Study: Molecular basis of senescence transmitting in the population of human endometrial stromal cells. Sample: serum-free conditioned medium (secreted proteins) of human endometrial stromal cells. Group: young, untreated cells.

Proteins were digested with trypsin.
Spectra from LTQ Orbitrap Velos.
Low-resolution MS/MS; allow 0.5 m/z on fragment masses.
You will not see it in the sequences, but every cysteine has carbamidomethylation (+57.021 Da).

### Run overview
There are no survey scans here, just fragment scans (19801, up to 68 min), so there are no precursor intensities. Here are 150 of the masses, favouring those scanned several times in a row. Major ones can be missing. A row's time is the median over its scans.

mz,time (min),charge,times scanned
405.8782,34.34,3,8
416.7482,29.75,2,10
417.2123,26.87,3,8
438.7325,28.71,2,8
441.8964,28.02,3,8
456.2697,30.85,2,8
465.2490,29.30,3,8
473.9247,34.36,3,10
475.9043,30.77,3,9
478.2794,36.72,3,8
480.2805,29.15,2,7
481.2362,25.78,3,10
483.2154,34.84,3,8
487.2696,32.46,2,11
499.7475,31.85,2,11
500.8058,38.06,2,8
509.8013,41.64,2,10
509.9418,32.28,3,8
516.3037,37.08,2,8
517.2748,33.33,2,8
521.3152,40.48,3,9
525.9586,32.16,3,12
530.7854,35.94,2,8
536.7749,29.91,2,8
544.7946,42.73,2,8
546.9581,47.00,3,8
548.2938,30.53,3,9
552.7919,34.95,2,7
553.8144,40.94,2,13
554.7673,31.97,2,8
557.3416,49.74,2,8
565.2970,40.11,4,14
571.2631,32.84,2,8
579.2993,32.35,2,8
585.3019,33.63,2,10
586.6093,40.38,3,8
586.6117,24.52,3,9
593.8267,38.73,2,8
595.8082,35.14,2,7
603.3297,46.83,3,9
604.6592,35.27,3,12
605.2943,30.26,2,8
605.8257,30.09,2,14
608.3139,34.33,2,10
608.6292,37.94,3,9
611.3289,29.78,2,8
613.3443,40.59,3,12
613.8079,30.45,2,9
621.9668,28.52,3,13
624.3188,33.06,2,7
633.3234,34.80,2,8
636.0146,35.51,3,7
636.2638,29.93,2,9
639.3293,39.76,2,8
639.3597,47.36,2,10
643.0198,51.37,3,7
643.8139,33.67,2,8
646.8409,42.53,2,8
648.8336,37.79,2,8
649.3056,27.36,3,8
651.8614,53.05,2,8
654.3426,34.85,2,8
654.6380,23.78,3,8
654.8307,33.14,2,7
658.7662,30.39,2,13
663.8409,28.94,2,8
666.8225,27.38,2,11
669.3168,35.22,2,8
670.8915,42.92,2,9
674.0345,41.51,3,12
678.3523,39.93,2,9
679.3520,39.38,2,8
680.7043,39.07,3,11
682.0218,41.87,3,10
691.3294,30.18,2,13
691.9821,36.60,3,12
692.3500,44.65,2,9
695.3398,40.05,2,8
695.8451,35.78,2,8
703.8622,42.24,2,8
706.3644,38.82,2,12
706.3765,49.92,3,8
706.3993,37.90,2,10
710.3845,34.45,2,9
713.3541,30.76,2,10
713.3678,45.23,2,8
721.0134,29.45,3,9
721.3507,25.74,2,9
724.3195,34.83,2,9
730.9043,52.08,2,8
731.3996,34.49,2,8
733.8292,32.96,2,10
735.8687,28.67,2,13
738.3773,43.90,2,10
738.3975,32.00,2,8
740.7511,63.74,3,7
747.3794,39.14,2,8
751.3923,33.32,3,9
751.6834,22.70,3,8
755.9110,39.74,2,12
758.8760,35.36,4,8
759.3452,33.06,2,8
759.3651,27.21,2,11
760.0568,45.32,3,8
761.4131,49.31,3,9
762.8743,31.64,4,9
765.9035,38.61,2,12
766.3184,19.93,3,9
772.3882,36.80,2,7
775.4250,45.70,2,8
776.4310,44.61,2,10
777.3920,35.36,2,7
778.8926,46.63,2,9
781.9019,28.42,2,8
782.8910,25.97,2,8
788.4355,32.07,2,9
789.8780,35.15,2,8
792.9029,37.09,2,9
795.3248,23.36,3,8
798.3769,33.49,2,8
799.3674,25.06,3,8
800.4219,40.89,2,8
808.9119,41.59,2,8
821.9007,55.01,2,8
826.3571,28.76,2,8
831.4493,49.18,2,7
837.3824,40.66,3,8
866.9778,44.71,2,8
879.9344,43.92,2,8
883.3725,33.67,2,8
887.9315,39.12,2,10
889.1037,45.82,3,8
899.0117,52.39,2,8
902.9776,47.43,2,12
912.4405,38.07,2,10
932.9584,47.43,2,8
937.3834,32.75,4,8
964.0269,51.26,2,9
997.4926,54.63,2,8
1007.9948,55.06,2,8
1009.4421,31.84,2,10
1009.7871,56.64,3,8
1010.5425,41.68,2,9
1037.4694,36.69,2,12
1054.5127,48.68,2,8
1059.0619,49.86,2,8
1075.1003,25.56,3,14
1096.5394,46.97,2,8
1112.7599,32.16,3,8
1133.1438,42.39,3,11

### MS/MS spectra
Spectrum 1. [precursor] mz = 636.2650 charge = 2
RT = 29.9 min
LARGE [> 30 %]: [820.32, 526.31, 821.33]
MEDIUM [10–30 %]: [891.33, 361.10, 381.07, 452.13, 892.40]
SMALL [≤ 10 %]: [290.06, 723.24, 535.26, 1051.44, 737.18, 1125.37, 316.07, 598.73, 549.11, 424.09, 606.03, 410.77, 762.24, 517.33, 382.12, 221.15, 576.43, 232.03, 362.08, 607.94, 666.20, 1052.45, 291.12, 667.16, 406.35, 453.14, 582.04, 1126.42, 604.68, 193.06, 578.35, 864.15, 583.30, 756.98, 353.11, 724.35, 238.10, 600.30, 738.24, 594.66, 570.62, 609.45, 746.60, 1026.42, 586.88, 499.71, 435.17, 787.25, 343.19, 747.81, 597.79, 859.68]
Annotated peaks: 221.15 b2; 381.07 b3; 382.12 b3 M+1; 410.77 y7++; 424.09 a4; 452.13 b4; 453.14 b4 M+1; 526.31 y9++; 535.26 y4; 549.11 b5; 598.73 y10-H2O++; 723.24 y6; 724.35 y6 M+1; 737.18 b7; 738.24 b7 M+1; 820.32 y7; 821.33 y7 M+1; 891.33 y8; 892.40 y8 M+1; 1051.44 y9; 1052.45 y9 M+1; 1125.37 b10; 1126.42 b10 M+1
Proposed peptide: GYCAPGMECVK [almost certain]
From: Insulin-like growth factor-binding protein 7 (IGFBP7, Q16270)

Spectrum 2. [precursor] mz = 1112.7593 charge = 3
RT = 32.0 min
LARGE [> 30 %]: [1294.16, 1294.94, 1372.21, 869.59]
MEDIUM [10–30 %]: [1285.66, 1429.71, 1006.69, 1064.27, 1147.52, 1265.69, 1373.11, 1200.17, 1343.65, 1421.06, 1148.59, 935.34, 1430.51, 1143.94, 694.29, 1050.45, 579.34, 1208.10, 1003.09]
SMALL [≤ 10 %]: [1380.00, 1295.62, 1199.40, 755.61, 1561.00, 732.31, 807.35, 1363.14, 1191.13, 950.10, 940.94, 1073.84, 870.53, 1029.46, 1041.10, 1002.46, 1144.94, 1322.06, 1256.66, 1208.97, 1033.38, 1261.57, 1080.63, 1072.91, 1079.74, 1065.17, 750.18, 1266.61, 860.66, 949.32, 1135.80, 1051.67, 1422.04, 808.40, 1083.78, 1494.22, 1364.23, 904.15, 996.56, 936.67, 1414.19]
Annotated peaks: 579.34 y5; 694.29 y6; 732.31 b7-H2O; 750.18 b7; 807.35 y7 or b8; 869.59 y15++; 935.34 y8; 1006.69 y17++; 1029.46 b18-H2O++; 1050.45 y9; 1064.27 y18++; 1143.94 y19++ or b20++; 1147.52 y10; 1148.59 y10 M+1; 1208.10 y20++; 1261.57 y11; 1265.69 y21++ or b22++; 1294.16 y22++; 1322.06 b23++; 1343.65 y23++; 1363.14 y24-H2O++; 1372.21 y24++; 1380.00 b24++; 1414.19 b25-H2O++; 1429.71 y25++; 1494.22 y26-H2O++; 1561.00 y27++
Proposed peptide: DTDM[Oxidation]DGVGDQCDNCPLEHNPDQLDSDSDR [almost certain]
From: Thrombospondin-1 (THBS1, P07996)

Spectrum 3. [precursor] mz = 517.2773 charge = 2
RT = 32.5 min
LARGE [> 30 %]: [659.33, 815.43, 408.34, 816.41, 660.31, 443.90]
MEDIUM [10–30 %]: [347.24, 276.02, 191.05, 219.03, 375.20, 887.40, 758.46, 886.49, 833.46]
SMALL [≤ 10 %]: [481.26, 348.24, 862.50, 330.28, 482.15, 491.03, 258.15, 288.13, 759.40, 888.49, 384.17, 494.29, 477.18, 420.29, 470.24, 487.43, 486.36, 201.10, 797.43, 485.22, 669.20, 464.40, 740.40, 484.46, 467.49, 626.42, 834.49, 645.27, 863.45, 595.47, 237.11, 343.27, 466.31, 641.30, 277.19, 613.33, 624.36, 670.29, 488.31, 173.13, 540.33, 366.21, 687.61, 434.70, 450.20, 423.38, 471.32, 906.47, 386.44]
Annotated peaks: 191.05 a2; 201.10 b2-H2O; 219.03 b2; 276.02 y2 or b3; 347.24 a4; 375.20 y3 or b4; 408.34 y7++; 443.90 y8++; 659.33 y5; 660.31 y5 M+1; 758.46 y6 or b7; 797.43 y7-H2O; 815.43 y7; 816.41 y7 M+1; 886.49 y8; 887.40 b8; 888.49 b8 M+1
Proposed peptide: FAGVFHVEK [almost certain]
From: CD44 antigen (CD44, P16070)

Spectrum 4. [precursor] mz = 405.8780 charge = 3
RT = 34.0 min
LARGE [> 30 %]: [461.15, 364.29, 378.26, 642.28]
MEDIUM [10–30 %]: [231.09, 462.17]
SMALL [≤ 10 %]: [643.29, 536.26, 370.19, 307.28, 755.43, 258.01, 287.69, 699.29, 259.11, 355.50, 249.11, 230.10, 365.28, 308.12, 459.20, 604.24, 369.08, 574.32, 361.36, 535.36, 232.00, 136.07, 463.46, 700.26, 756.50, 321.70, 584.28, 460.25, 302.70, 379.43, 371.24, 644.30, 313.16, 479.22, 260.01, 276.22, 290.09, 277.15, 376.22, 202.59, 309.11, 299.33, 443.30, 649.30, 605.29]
Annotated peaks: 231.09 y4++; 287.69 y5++; 307.28 y2; 364.29 b3; 365.28 b3 M+1; 378.26 b6++; 461.15 y4; 462.17 y4 M+1; 535.36 b9++; 574.32 y5; 642.28 b5; 643.29 b5 M+1; 755.43 b6; 756.50 b6 M+1
Proposed peptide: LHLDYIGPCK [almost certain]
From: SPARC (SPARC, P09486)

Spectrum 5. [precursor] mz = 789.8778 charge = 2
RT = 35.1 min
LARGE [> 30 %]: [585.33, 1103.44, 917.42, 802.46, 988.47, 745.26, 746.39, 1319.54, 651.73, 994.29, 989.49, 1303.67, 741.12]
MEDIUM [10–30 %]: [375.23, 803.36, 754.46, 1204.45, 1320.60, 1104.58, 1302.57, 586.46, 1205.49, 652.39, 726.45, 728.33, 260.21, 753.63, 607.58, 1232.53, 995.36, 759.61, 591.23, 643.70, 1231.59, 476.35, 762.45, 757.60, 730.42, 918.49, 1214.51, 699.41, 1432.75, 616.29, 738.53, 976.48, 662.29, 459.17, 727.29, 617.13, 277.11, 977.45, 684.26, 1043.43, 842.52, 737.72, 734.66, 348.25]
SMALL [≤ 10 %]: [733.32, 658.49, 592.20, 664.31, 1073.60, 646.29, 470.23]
Annotated peaks: 260.21 y2; 277.11 b2; 348.25 b3; 375.23 y3; 459.17 b4-NH3; 470.23 y4-H2O; 476.35 b4; 585.33 y5; 586.46 y5 M+1; 591.23 b5; 616.29 y11++; 651.73 y12++; 662.29 b6; 728.33 y6-NH3; 733.32 y13++; 745.26 y6; 802.46 y7; 803.36 y7 M+1; 917.42 y8; 918.49 y8 M+1; 988.47 y9; 989.49 y9 M+1; 994.29 b9; 995.36 b9 M+1; 1103.44 y10; 1104.58 y10 M+1; 1204.45 b11; 1205.49 b11 M+1; 1214.51 y11-NH3; 1231.59 y11; 1302.57 y12; 1319.54 b12; 1320.60 b12 M+1; 1432.75 b13
Proposed peptide: LYAQDADGCPIDIK [almost certain]
From: Filamin-C (FLNC, Q14315)

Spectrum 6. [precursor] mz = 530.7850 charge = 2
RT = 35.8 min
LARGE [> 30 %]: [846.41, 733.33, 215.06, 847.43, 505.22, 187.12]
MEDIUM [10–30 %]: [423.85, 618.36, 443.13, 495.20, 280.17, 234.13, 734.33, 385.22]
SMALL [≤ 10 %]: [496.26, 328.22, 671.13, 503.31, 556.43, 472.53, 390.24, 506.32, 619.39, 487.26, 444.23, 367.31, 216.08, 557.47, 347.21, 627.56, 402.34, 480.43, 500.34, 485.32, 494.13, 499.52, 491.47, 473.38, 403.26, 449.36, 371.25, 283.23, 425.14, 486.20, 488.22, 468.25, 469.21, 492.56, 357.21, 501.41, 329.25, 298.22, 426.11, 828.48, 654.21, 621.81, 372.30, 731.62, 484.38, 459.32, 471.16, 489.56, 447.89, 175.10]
Annotated peaks: 175.10 y1; 187.12 a2; 215.06 b2; 328.22 b3; 390.24 y3; 423.85 y7++; 425.14 b4-H2O; 443.13 b4; 444.23 b4 M+1; 487.26 y4-H2O; 505.22 y4; 506.32 y4 M+1; 556.43 b5; 618.36 y5; 619.39 y5 M+1; 733.33 y6; 734.33 y6 M+1; 828.48 y7-H2O; 846.41 y7; 847.43 y7 M+1
Proposed peptide: TLLDIDNTR [almost certain]
From: Keratin, type I cytoskeletal 9 (KRT9, P35527) (or a close relative), a common contaminant

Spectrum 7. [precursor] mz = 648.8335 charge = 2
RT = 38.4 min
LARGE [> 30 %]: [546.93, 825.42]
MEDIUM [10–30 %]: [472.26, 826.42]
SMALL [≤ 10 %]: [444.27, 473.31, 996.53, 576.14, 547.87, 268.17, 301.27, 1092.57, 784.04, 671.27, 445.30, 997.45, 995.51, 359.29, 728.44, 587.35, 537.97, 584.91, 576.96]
Annotated peaks: 301.27 y3; 444.27 a5; 472.26 b5; 473.31 b5 M+1; 546.93 y12++; 825.42 y9; 826.42 y9 M+1; 996.53 b11; 997.45 b11 M+1; 1092.57 y12
Proposed peptide: GFPGLPGPSGEPGK [almost certain]
From: Collagen alpha-1(I) chain (COL1A1, P02452) (or a close relative)

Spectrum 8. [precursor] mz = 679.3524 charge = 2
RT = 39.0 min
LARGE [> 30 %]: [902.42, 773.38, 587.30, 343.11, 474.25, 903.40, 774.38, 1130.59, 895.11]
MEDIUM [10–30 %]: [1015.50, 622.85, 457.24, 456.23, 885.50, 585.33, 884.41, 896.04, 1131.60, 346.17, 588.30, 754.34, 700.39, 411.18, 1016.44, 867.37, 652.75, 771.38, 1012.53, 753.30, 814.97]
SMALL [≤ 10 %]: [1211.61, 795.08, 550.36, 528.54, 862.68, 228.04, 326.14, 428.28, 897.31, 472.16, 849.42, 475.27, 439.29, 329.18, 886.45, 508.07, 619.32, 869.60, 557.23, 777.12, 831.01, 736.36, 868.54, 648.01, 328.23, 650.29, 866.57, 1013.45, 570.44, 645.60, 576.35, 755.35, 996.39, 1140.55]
Annotated peaks: 228.04 b2; 326.14 b3-NH3; 328.23 y3-H2O; 329.18 y3-NH3; 343.11 b3; 346.17 y3; 428.28 a4; 439.29 b4-NH3; 456.23 b4; 457.24 y4-NH3; 474.25 y4; 475.27 y4 M+1; 557.23 a5; 570.44 y5-NH3; 585.33 b5; 587.30 y5; 588.30 y5 M+1; 622.85 y11++; 700.39 b6; 753.30 b7-H2O; 754.34 b7-NH3; 771.38 b7; 773.38 y7; 774.38 y7 M+1; 867.37 b8-NH3; 868.54 b8-NH3 M+1; 884.41 b8; 885.50 y8-NH3; 886.45 y8-NH3 M+1; 902.42 y8; 903.40 y8 M+1; 1012.53 b9; 1013.45 b9 M+1; 1015.50 y9; 1016.44 y9 M+1; 1130.59 y10; 1131.60 y10 M+1; 1140.55 b10; 1211.61 b11
Proposed peptide: LNDLEDALQQAK [almost certain]
From: Keratin, type II cytoskeletal 1 (KRT1, P04264) (or a close relative), a common contaminant

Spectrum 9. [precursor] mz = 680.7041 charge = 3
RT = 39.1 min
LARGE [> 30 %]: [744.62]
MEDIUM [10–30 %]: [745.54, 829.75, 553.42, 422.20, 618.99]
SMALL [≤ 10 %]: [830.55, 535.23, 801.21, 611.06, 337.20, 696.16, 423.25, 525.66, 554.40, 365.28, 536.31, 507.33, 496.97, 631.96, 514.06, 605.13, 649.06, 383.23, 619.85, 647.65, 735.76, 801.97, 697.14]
Annotated peaks: 365.28 b4-H2O; 422.20 b5-H2O; 423.25 b5-H2O M+1; 535.23 b6-H2O; 536.31 b6-H2O M+1; 553.42 y12++ or b6; 611.06 y13++; 618.99 y20+++; 696.16 y15++; 744.62 y16++; 801.21 y17++; 829.75 y18++
Proposed peptide: EGPVGLPGIDGRPGPIGPAGAR [about even]
From: Collagen alpha-2(I) chain (COL1A2, P08123), if the peptide is right

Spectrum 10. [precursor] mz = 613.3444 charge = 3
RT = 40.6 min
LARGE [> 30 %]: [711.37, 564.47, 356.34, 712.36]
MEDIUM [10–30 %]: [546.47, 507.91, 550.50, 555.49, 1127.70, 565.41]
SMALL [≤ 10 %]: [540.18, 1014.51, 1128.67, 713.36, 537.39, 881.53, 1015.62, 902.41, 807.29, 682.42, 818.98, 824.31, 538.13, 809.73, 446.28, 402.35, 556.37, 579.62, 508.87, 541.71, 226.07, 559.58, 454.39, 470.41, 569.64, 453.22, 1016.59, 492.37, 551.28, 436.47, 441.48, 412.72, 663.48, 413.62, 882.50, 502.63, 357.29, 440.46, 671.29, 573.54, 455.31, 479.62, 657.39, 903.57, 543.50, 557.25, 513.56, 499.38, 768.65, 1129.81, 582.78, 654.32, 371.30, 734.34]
Annotated peaks: 356.34 y6++; 402.35 y3; 412.72 y7++; 441.48 y8++; 446.28 b4; 507.91 b10++ or y14+++; 540.18 y15+++; 555.49 b11-H2O++; 564.47 b11++; 711.37 y6; 712.36 y6 M+1; 809.73 y15++; 881.53 y8; 882.50 y8 M+1; 1014.51 b10; 1015.62 b10 M+1; 1127.70 b11; 1128.67 b11 M+1
Proposed peptide: GYPKPLTSLGLPPDVQR [almost certain]
From: 72 kDa type IV collagenase (MMP2, P08253)

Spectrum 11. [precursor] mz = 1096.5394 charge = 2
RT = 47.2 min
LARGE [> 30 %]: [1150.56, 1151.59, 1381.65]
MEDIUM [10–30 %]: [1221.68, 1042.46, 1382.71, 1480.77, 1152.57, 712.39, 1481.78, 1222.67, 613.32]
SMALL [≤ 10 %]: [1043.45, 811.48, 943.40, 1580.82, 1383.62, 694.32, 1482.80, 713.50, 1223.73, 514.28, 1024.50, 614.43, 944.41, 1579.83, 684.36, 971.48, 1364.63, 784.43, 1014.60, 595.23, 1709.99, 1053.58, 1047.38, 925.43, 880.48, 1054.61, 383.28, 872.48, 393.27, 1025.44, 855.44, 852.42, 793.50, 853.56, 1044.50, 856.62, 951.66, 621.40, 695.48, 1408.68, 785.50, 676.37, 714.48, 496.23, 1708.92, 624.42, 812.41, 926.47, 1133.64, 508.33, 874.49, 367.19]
Annotated peaks: 383.28 b4; 393.27 y3; 508.33 y4; 595.23 b6-H2O; 613.32 b6; 614.43 b6 M+1; 621.40 y5; 684.36 a7; 694.32 b7-H2O; 695.48 b7-H2O M+1; 712.39 b7; 713.50 b7 M+1; 784.43 y6; 785.50 y6 M+1; 793.50 b8-H2O; 811.48 b8; 812.41 b8 M+1; 855.44 y7; 943.40 a9; 971.48 b9; 1014.60 a10; 1024.50 b10-H2O; 1025.44 b10-H2O M+1; 1042.46 b10; 1043.45 b10 M+1; 1053.58 y9; 1054.61 y9 M+1; 1133.64 y10-NH3; 1150.56 y10; 1151.59 y10 M+1; 1221.68 y11; 1222.67 y11 M+1; 1364.63 y12-NH3; 1381.65 y12; 1382.71 y12 M+1; 1408.68 b14; 1480.77 y13; 1481.78 y13 M+1; 1579.83 y14
Proposed peptide: VPADTEVVCAPPTAYIDFAR [almost certain]
From: Triosephosphate isomerase (TPI1, P60174)

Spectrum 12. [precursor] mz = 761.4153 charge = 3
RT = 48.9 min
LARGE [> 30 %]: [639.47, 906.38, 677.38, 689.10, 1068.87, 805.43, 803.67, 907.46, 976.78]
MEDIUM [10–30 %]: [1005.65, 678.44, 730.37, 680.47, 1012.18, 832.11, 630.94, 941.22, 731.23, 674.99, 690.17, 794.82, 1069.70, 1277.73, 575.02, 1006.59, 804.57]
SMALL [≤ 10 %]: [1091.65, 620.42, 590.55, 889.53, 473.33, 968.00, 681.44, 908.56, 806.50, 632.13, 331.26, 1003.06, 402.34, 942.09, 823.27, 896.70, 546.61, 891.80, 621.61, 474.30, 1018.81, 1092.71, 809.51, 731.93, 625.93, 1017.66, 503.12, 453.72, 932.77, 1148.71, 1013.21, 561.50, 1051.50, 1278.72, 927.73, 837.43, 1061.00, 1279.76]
Annotated peaks: 331.26 y3; 402.34 y4; 473.33 y5; 546.61 b11++; 575.02 b12++; 620.42 y6; 639.47 b13++ or b6; 677.38 y7; 678.44 y7 M+1; 689.10 b14++ or y14++; 730.37 b15-H2O++; 803.67 b16++; 805.43 y8; 806.50 y8 M+1; 809.51 b8; 832.11 b17++; 889.53 y9-NH3 or b9-NH3; 906.38 y9 or b9; 941.22 b19++; 968.00 b20-NH3++ or b20-H2O++; 976.78 b20++; 1003.06 b21-H2O++; 1005.65 y10; 1006.59 y10 M+1; 1012.18 b21++; 1068.87 b22++; 1091.65 b11; 1092.71 b11 M+1; 1148.71 b12; 1277.73 b13; 1278.72 b13 M+1
Proposed peptide: VVGFHVLGPNAGEVTQGFAAALK [almost certain]
From: Thioredoxin reductase 1, cytoplasmic (TXNRD1, Q16881)

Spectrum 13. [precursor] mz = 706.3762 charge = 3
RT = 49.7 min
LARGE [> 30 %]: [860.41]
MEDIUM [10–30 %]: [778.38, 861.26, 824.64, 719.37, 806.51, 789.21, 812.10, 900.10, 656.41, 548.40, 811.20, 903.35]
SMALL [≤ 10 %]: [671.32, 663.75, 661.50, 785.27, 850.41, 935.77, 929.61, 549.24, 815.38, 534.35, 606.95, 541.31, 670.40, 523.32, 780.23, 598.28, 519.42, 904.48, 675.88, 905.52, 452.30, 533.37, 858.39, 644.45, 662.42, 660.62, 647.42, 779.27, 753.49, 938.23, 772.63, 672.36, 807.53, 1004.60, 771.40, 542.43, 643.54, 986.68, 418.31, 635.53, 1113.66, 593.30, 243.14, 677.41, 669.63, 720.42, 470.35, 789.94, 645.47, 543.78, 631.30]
Annotated peaks: 243.14 b2; 418.31 y4; 452.30 b4-H2O; 470.35 b4; 523.32 b5-H2O; 541.31 b5; 548.40 b11-H2O++; 606.95 b12++; 644.45 y6-H2O; 656.41 b13++; 719.37 y7; 720.42 y7 M+1; 753.49 b7; 785.27 b16++; 789.21 y16++; 806.51 y8; 807.53 y8 M+1; 824.64 y17++; 850.41 b17++; 900.10 b18++; 935.77 b19++; 938.23 y19++; 1004.60 y10; 1113.66 b11
Proposed peptide: EINLAPDSSSVVVSGLMVATK [almost certain]
From: Fibronectin (FN1, P02751)

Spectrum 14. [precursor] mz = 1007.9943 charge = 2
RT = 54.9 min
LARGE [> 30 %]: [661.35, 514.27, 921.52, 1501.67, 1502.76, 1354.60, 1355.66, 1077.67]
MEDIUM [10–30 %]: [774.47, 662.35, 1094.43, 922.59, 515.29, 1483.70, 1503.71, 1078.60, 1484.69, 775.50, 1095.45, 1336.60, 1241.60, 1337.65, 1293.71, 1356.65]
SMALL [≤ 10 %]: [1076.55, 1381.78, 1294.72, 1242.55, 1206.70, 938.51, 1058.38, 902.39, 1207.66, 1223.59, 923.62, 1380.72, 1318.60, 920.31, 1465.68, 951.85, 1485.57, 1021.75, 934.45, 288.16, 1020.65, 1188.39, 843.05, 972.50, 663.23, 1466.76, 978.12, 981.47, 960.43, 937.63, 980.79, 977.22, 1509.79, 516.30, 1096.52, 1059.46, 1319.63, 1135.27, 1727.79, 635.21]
Annotated peaks: 288.16 y2; 514.27 y4; 515.29 y4 M+1; 635.21 b6; 661.35 y5; 662.35 y5 M+1; 774.47 y6; 775.50 y6 M+1; 920.31 b9-H2O; 921.52 y7; 922.59 y7 M+1; 938.51 b9; 972.50 y17++; 1020.65 y8; 1076.55 b11-H2O; 1077.67 y9; 1078.60 y9 M+1; 1094.43 b11; 1095.45 b11 M+1; 1206.70 y10; 1207.66 y10 M+1; 1223.59 b12-H2O; 1241.60 b12; 1242.55 b12 M+1; 1293.71 y11; 1294.72 y11 M+1; 1336.60 b13-H2O; 1337.65 b13-H2O M+1; 1354.60 b13; 1355.66 b13 M+1; 1380.72 y12; 1483.70 b14-H2O; 1484.69 b14-H2O M+1; 1501.67 b14; 1502.76 b14 M+1; 1509.79 y13; 1727.79 b16
Proposed peptide: AASEFESSEGVFLFPELR [almost certain]
From: Calsyntenin-1 (CLSTN1, O94985)

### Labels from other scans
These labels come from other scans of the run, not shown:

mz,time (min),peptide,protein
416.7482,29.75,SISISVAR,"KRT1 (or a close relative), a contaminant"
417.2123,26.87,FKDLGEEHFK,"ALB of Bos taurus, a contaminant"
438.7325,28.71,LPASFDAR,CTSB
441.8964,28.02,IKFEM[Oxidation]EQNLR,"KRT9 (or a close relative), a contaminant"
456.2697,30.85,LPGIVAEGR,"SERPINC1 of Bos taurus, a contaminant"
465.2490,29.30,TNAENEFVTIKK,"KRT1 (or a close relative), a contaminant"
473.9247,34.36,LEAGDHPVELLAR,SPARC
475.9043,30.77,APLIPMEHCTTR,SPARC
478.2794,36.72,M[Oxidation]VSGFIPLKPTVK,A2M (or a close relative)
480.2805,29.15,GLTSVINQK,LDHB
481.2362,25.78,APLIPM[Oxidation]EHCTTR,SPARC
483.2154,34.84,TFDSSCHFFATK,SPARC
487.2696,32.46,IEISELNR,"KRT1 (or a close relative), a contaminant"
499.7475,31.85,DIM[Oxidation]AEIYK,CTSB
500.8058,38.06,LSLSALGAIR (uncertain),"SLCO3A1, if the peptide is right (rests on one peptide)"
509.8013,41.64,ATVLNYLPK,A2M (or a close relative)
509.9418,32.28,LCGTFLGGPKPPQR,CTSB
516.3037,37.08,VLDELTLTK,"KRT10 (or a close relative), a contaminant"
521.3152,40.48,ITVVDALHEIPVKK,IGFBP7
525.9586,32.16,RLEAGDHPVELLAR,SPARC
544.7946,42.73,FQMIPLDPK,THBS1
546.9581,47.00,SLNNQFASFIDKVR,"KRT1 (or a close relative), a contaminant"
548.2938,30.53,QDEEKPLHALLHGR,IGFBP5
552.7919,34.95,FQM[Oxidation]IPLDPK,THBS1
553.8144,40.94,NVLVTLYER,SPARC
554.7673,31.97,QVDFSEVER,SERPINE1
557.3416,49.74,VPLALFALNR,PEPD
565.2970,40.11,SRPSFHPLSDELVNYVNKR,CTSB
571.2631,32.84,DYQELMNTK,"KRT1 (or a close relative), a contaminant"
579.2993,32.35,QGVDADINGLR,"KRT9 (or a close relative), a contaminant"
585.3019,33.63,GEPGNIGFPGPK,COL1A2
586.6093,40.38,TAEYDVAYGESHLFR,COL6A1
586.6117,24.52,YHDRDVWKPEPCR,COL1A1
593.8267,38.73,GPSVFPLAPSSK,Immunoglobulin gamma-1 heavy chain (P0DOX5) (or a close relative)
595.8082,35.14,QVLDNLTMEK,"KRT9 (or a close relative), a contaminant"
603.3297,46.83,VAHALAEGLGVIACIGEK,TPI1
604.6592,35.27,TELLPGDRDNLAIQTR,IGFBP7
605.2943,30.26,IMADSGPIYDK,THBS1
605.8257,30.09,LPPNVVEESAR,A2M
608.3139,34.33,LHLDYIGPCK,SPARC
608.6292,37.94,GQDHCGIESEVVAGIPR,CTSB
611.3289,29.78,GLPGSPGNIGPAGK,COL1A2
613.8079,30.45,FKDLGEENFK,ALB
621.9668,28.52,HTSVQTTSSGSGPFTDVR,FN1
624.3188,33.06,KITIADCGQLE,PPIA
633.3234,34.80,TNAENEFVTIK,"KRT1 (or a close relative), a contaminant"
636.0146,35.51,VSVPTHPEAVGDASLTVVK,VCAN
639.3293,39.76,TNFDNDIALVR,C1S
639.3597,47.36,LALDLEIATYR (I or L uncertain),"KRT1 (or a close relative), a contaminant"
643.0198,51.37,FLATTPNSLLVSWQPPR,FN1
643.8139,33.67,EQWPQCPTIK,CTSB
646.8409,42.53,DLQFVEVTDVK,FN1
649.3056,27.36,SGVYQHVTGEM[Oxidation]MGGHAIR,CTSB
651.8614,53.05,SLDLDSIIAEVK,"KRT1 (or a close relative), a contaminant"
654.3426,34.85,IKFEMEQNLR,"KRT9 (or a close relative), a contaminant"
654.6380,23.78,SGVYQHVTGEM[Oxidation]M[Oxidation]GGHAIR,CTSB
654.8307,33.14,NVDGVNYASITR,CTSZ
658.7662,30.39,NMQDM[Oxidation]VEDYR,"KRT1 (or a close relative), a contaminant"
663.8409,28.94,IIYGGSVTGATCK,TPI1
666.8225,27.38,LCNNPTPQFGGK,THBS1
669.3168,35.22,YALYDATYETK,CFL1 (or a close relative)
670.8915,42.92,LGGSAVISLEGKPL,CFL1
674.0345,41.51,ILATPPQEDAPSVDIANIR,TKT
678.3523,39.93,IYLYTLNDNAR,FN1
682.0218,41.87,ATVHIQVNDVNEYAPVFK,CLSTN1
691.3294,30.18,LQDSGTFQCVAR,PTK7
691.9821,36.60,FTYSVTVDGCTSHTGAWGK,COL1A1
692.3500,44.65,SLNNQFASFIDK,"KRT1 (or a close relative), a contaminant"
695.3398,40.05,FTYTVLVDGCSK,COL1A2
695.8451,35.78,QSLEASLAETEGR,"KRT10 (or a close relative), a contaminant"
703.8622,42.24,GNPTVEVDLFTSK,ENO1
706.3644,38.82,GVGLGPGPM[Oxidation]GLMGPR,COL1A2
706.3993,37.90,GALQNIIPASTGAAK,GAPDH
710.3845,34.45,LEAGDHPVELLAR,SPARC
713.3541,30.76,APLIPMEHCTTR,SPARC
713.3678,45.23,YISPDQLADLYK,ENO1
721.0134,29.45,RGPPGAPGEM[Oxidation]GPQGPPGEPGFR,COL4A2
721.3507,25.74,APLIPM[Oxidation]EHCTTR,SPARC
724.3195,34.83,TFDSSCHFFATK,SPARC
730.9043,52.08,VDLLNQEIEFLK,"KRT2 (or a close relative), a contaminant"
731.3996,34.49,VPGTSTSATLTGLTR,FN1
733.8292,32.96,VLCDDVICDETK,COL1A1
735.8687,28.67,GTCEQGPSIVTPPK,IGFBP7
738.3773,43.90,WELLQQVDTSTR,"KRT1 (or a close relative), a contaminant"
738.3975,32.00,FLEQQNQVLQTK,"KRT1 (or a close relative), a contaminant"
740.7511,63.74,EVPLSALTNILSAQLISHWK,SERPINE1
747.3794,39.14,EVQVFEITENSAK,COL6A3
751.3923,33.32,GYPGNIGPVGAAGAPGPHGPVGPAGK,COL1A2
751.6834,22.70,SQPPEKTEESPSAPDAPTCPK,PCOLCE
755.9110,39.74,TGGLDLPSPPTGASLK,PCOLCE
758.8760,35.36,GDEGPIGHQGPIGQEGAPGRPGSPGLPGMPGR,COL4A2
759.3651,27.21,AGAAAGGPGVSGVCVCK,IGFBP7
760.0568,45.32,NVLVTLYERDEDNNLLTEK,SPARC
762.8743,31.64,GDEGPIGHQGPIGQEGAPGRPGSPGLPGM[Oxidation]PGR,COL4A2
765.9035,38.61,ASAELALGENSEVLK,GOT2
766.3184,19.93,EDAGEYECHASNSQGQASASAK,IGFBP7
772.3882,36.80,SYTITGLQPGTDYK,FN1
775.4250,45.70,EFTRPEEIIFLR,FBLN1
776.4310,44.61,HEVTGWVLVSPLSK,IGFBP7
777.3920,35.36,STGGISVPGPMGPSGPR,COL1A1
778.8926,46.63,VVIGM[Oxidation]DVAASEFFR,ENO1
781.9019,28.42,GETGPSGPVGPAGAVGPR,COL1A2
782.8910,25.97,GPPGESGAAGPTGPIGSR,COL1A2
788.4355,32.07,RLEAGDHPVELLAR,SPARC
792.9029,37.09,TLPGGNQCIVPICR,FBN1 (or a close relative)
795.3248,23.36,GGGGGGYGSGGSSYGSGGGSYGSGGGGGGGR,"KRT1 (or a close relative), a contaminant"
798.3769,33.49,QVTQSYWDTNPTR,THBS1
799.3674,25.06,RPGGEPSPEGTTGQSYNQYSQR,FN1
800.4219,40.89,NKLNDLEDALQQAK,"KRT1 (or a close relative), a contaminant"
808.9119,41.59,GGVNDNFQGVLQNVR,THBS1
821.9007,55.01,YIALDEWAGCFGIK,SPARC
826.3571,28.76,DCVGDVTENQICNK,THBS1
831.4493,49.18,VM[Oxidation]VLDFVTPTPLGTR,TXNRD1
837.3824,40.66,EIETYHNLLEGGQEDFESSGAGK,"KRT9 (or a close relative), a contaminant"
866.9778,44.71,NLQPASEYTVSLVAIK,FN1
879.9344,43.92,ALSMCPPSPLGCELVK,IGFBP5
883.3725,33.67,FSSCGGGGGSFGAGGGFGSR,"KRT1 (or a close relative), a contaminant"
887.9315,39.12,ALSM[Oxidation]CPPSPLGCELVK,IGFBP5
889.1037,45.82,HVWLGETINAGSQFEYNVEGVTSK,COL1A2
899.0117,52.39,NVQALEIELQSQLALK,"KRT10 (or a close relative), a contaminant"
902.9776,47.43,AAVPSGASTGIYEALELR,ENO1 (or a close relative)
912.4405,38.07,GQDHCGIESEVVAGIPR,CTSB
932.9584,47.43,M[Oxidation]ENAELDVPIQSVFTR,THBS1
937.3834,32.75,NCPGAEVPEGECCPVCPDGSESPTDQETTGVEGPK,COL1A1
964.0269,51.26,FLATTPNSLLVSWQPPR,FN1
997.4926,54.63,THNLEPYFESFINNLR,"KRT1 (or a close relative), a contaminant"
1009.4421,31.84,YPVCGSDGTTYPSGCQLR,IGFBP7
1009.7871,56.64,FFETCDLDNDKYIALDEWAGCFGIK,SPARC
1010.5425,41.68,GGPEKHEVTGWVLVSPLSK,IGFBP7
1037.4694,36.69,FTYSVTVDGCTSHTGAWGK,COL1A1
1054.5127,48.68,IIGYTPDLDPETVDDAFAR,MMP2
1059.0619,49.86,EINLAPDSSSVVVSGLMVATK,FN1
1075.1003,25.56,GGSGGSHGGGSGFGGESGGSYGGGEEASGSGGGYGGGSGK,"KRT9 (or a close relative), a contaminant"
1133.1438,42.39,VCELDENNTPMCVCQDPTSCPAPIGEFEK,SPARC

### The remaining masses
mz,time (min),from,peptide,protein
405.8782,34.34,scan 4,LHLDYIGPCK,SPARC
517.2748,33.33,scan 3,FAGVFHVEK,CD44
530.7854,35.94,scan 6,TLLDIDNTR,"KRT9 (or a close relative), a contaminant"
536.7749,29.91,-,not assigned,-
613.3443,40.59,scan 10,GYPKPLTSLGLPPDVQR,MMP2
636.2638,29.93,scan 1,GYCAPGMECVK,IGFBP7
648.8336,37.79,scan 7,GFPGLPGPSGEPGK,COL1A1 (or a close relative)
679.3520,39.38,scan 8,LNDLEDALQQAK,"KRT1 (or a close relative), a contaminant"
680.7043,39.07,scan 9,EGPVGLPGIDGRPGPIGPAGAR (uncertain),"COL1A2, if the peptide is right"
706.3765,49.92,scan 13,EINLAPDSSSVVVSGLMVATK,FN1
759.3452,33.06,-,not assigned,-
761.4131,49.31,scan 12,VVGFHVLGPNAGEVTQGFAAALK,TXNRD1
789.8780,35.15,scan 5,LYAQDADGCPIDIK,FLNC
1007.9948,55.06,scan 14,AASEFESSEGVFLFPELR,CLSTN1
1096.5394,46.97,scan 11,VPADTEVVCAPPTAYIDFAR,TPI1
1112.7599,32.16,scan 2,DTDM[Oxidation]DGVGDQCDNCPLEHNPDQLDSDSDR,THBS1

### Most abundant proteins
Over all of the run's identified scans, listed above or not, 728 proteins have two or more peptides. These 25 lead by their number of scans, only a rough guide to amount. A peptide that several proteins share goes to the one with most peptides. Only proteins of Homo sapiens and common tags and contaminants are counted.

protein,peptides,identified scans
"Fibronectin (FN1, P02751)",91,565
"Collagen alpha-1(I) chain (COL1A1, P02452)",66,514
"Collagen alpha-2(I) chain (COL1A2, P08123)",61,513
"Collagen alpha-3(VI) chain (COL6A3, P12111)",108,350
"Thrombospondin-1 (THBS1, P07996)",60,350
"Albumin (ALB, P02768)",46,305
"Keratin, type II cytoskeletal 1 (KRT1, P04264), a common contaminant",39,290
"Cathepsin B (CTSB, P07858)",20,273
"Alpha-enolase (ENO1, P06733)",30,258
"Filamin-A (FLNA, P21333)",80,249
"SPARC (SPARC, P09486)",20,238
"Keratin, type I cytoskeletal 10 (KRT10, P13645), a common contaminant",33,237
"Insulin-like growth factor-binding protein 7 (IGFBP7, Q16270)",23,237
"Alpha-2-macroglobulin (A2M, P01023)",57,228
"Collagen alpha-1(XII) chain (COL12A1, Q99715)",100,226
"Tenascin (TNC, P24821)",75,219
"72 kDa type IV collagenase (MMP2, P08253)",33,207
"Keratin, type I cytoskeletal 9 (KRT9, P35527), a common contaminant",28,206
"Fibrillin-1 (FBN1, P35555)",90,189
"Chondroitin sulfate proteoglycan 4 (CSPG4, Q6UVK1)",63,164
"Glyceraldehyde-3-phosphate dehydrogenase (GAPDH, P04406)",19,157
"Collagen alpha-2(IV) chain (COL4A2, P08572)",27,144
"Alpha-actinin-4 (ACTN4, O43707)",51,143
"Filamin-C (FLNC, Q14315)",51,136
"Collagen alpha-1(VI) chain (COL6A1, P12109)",24,136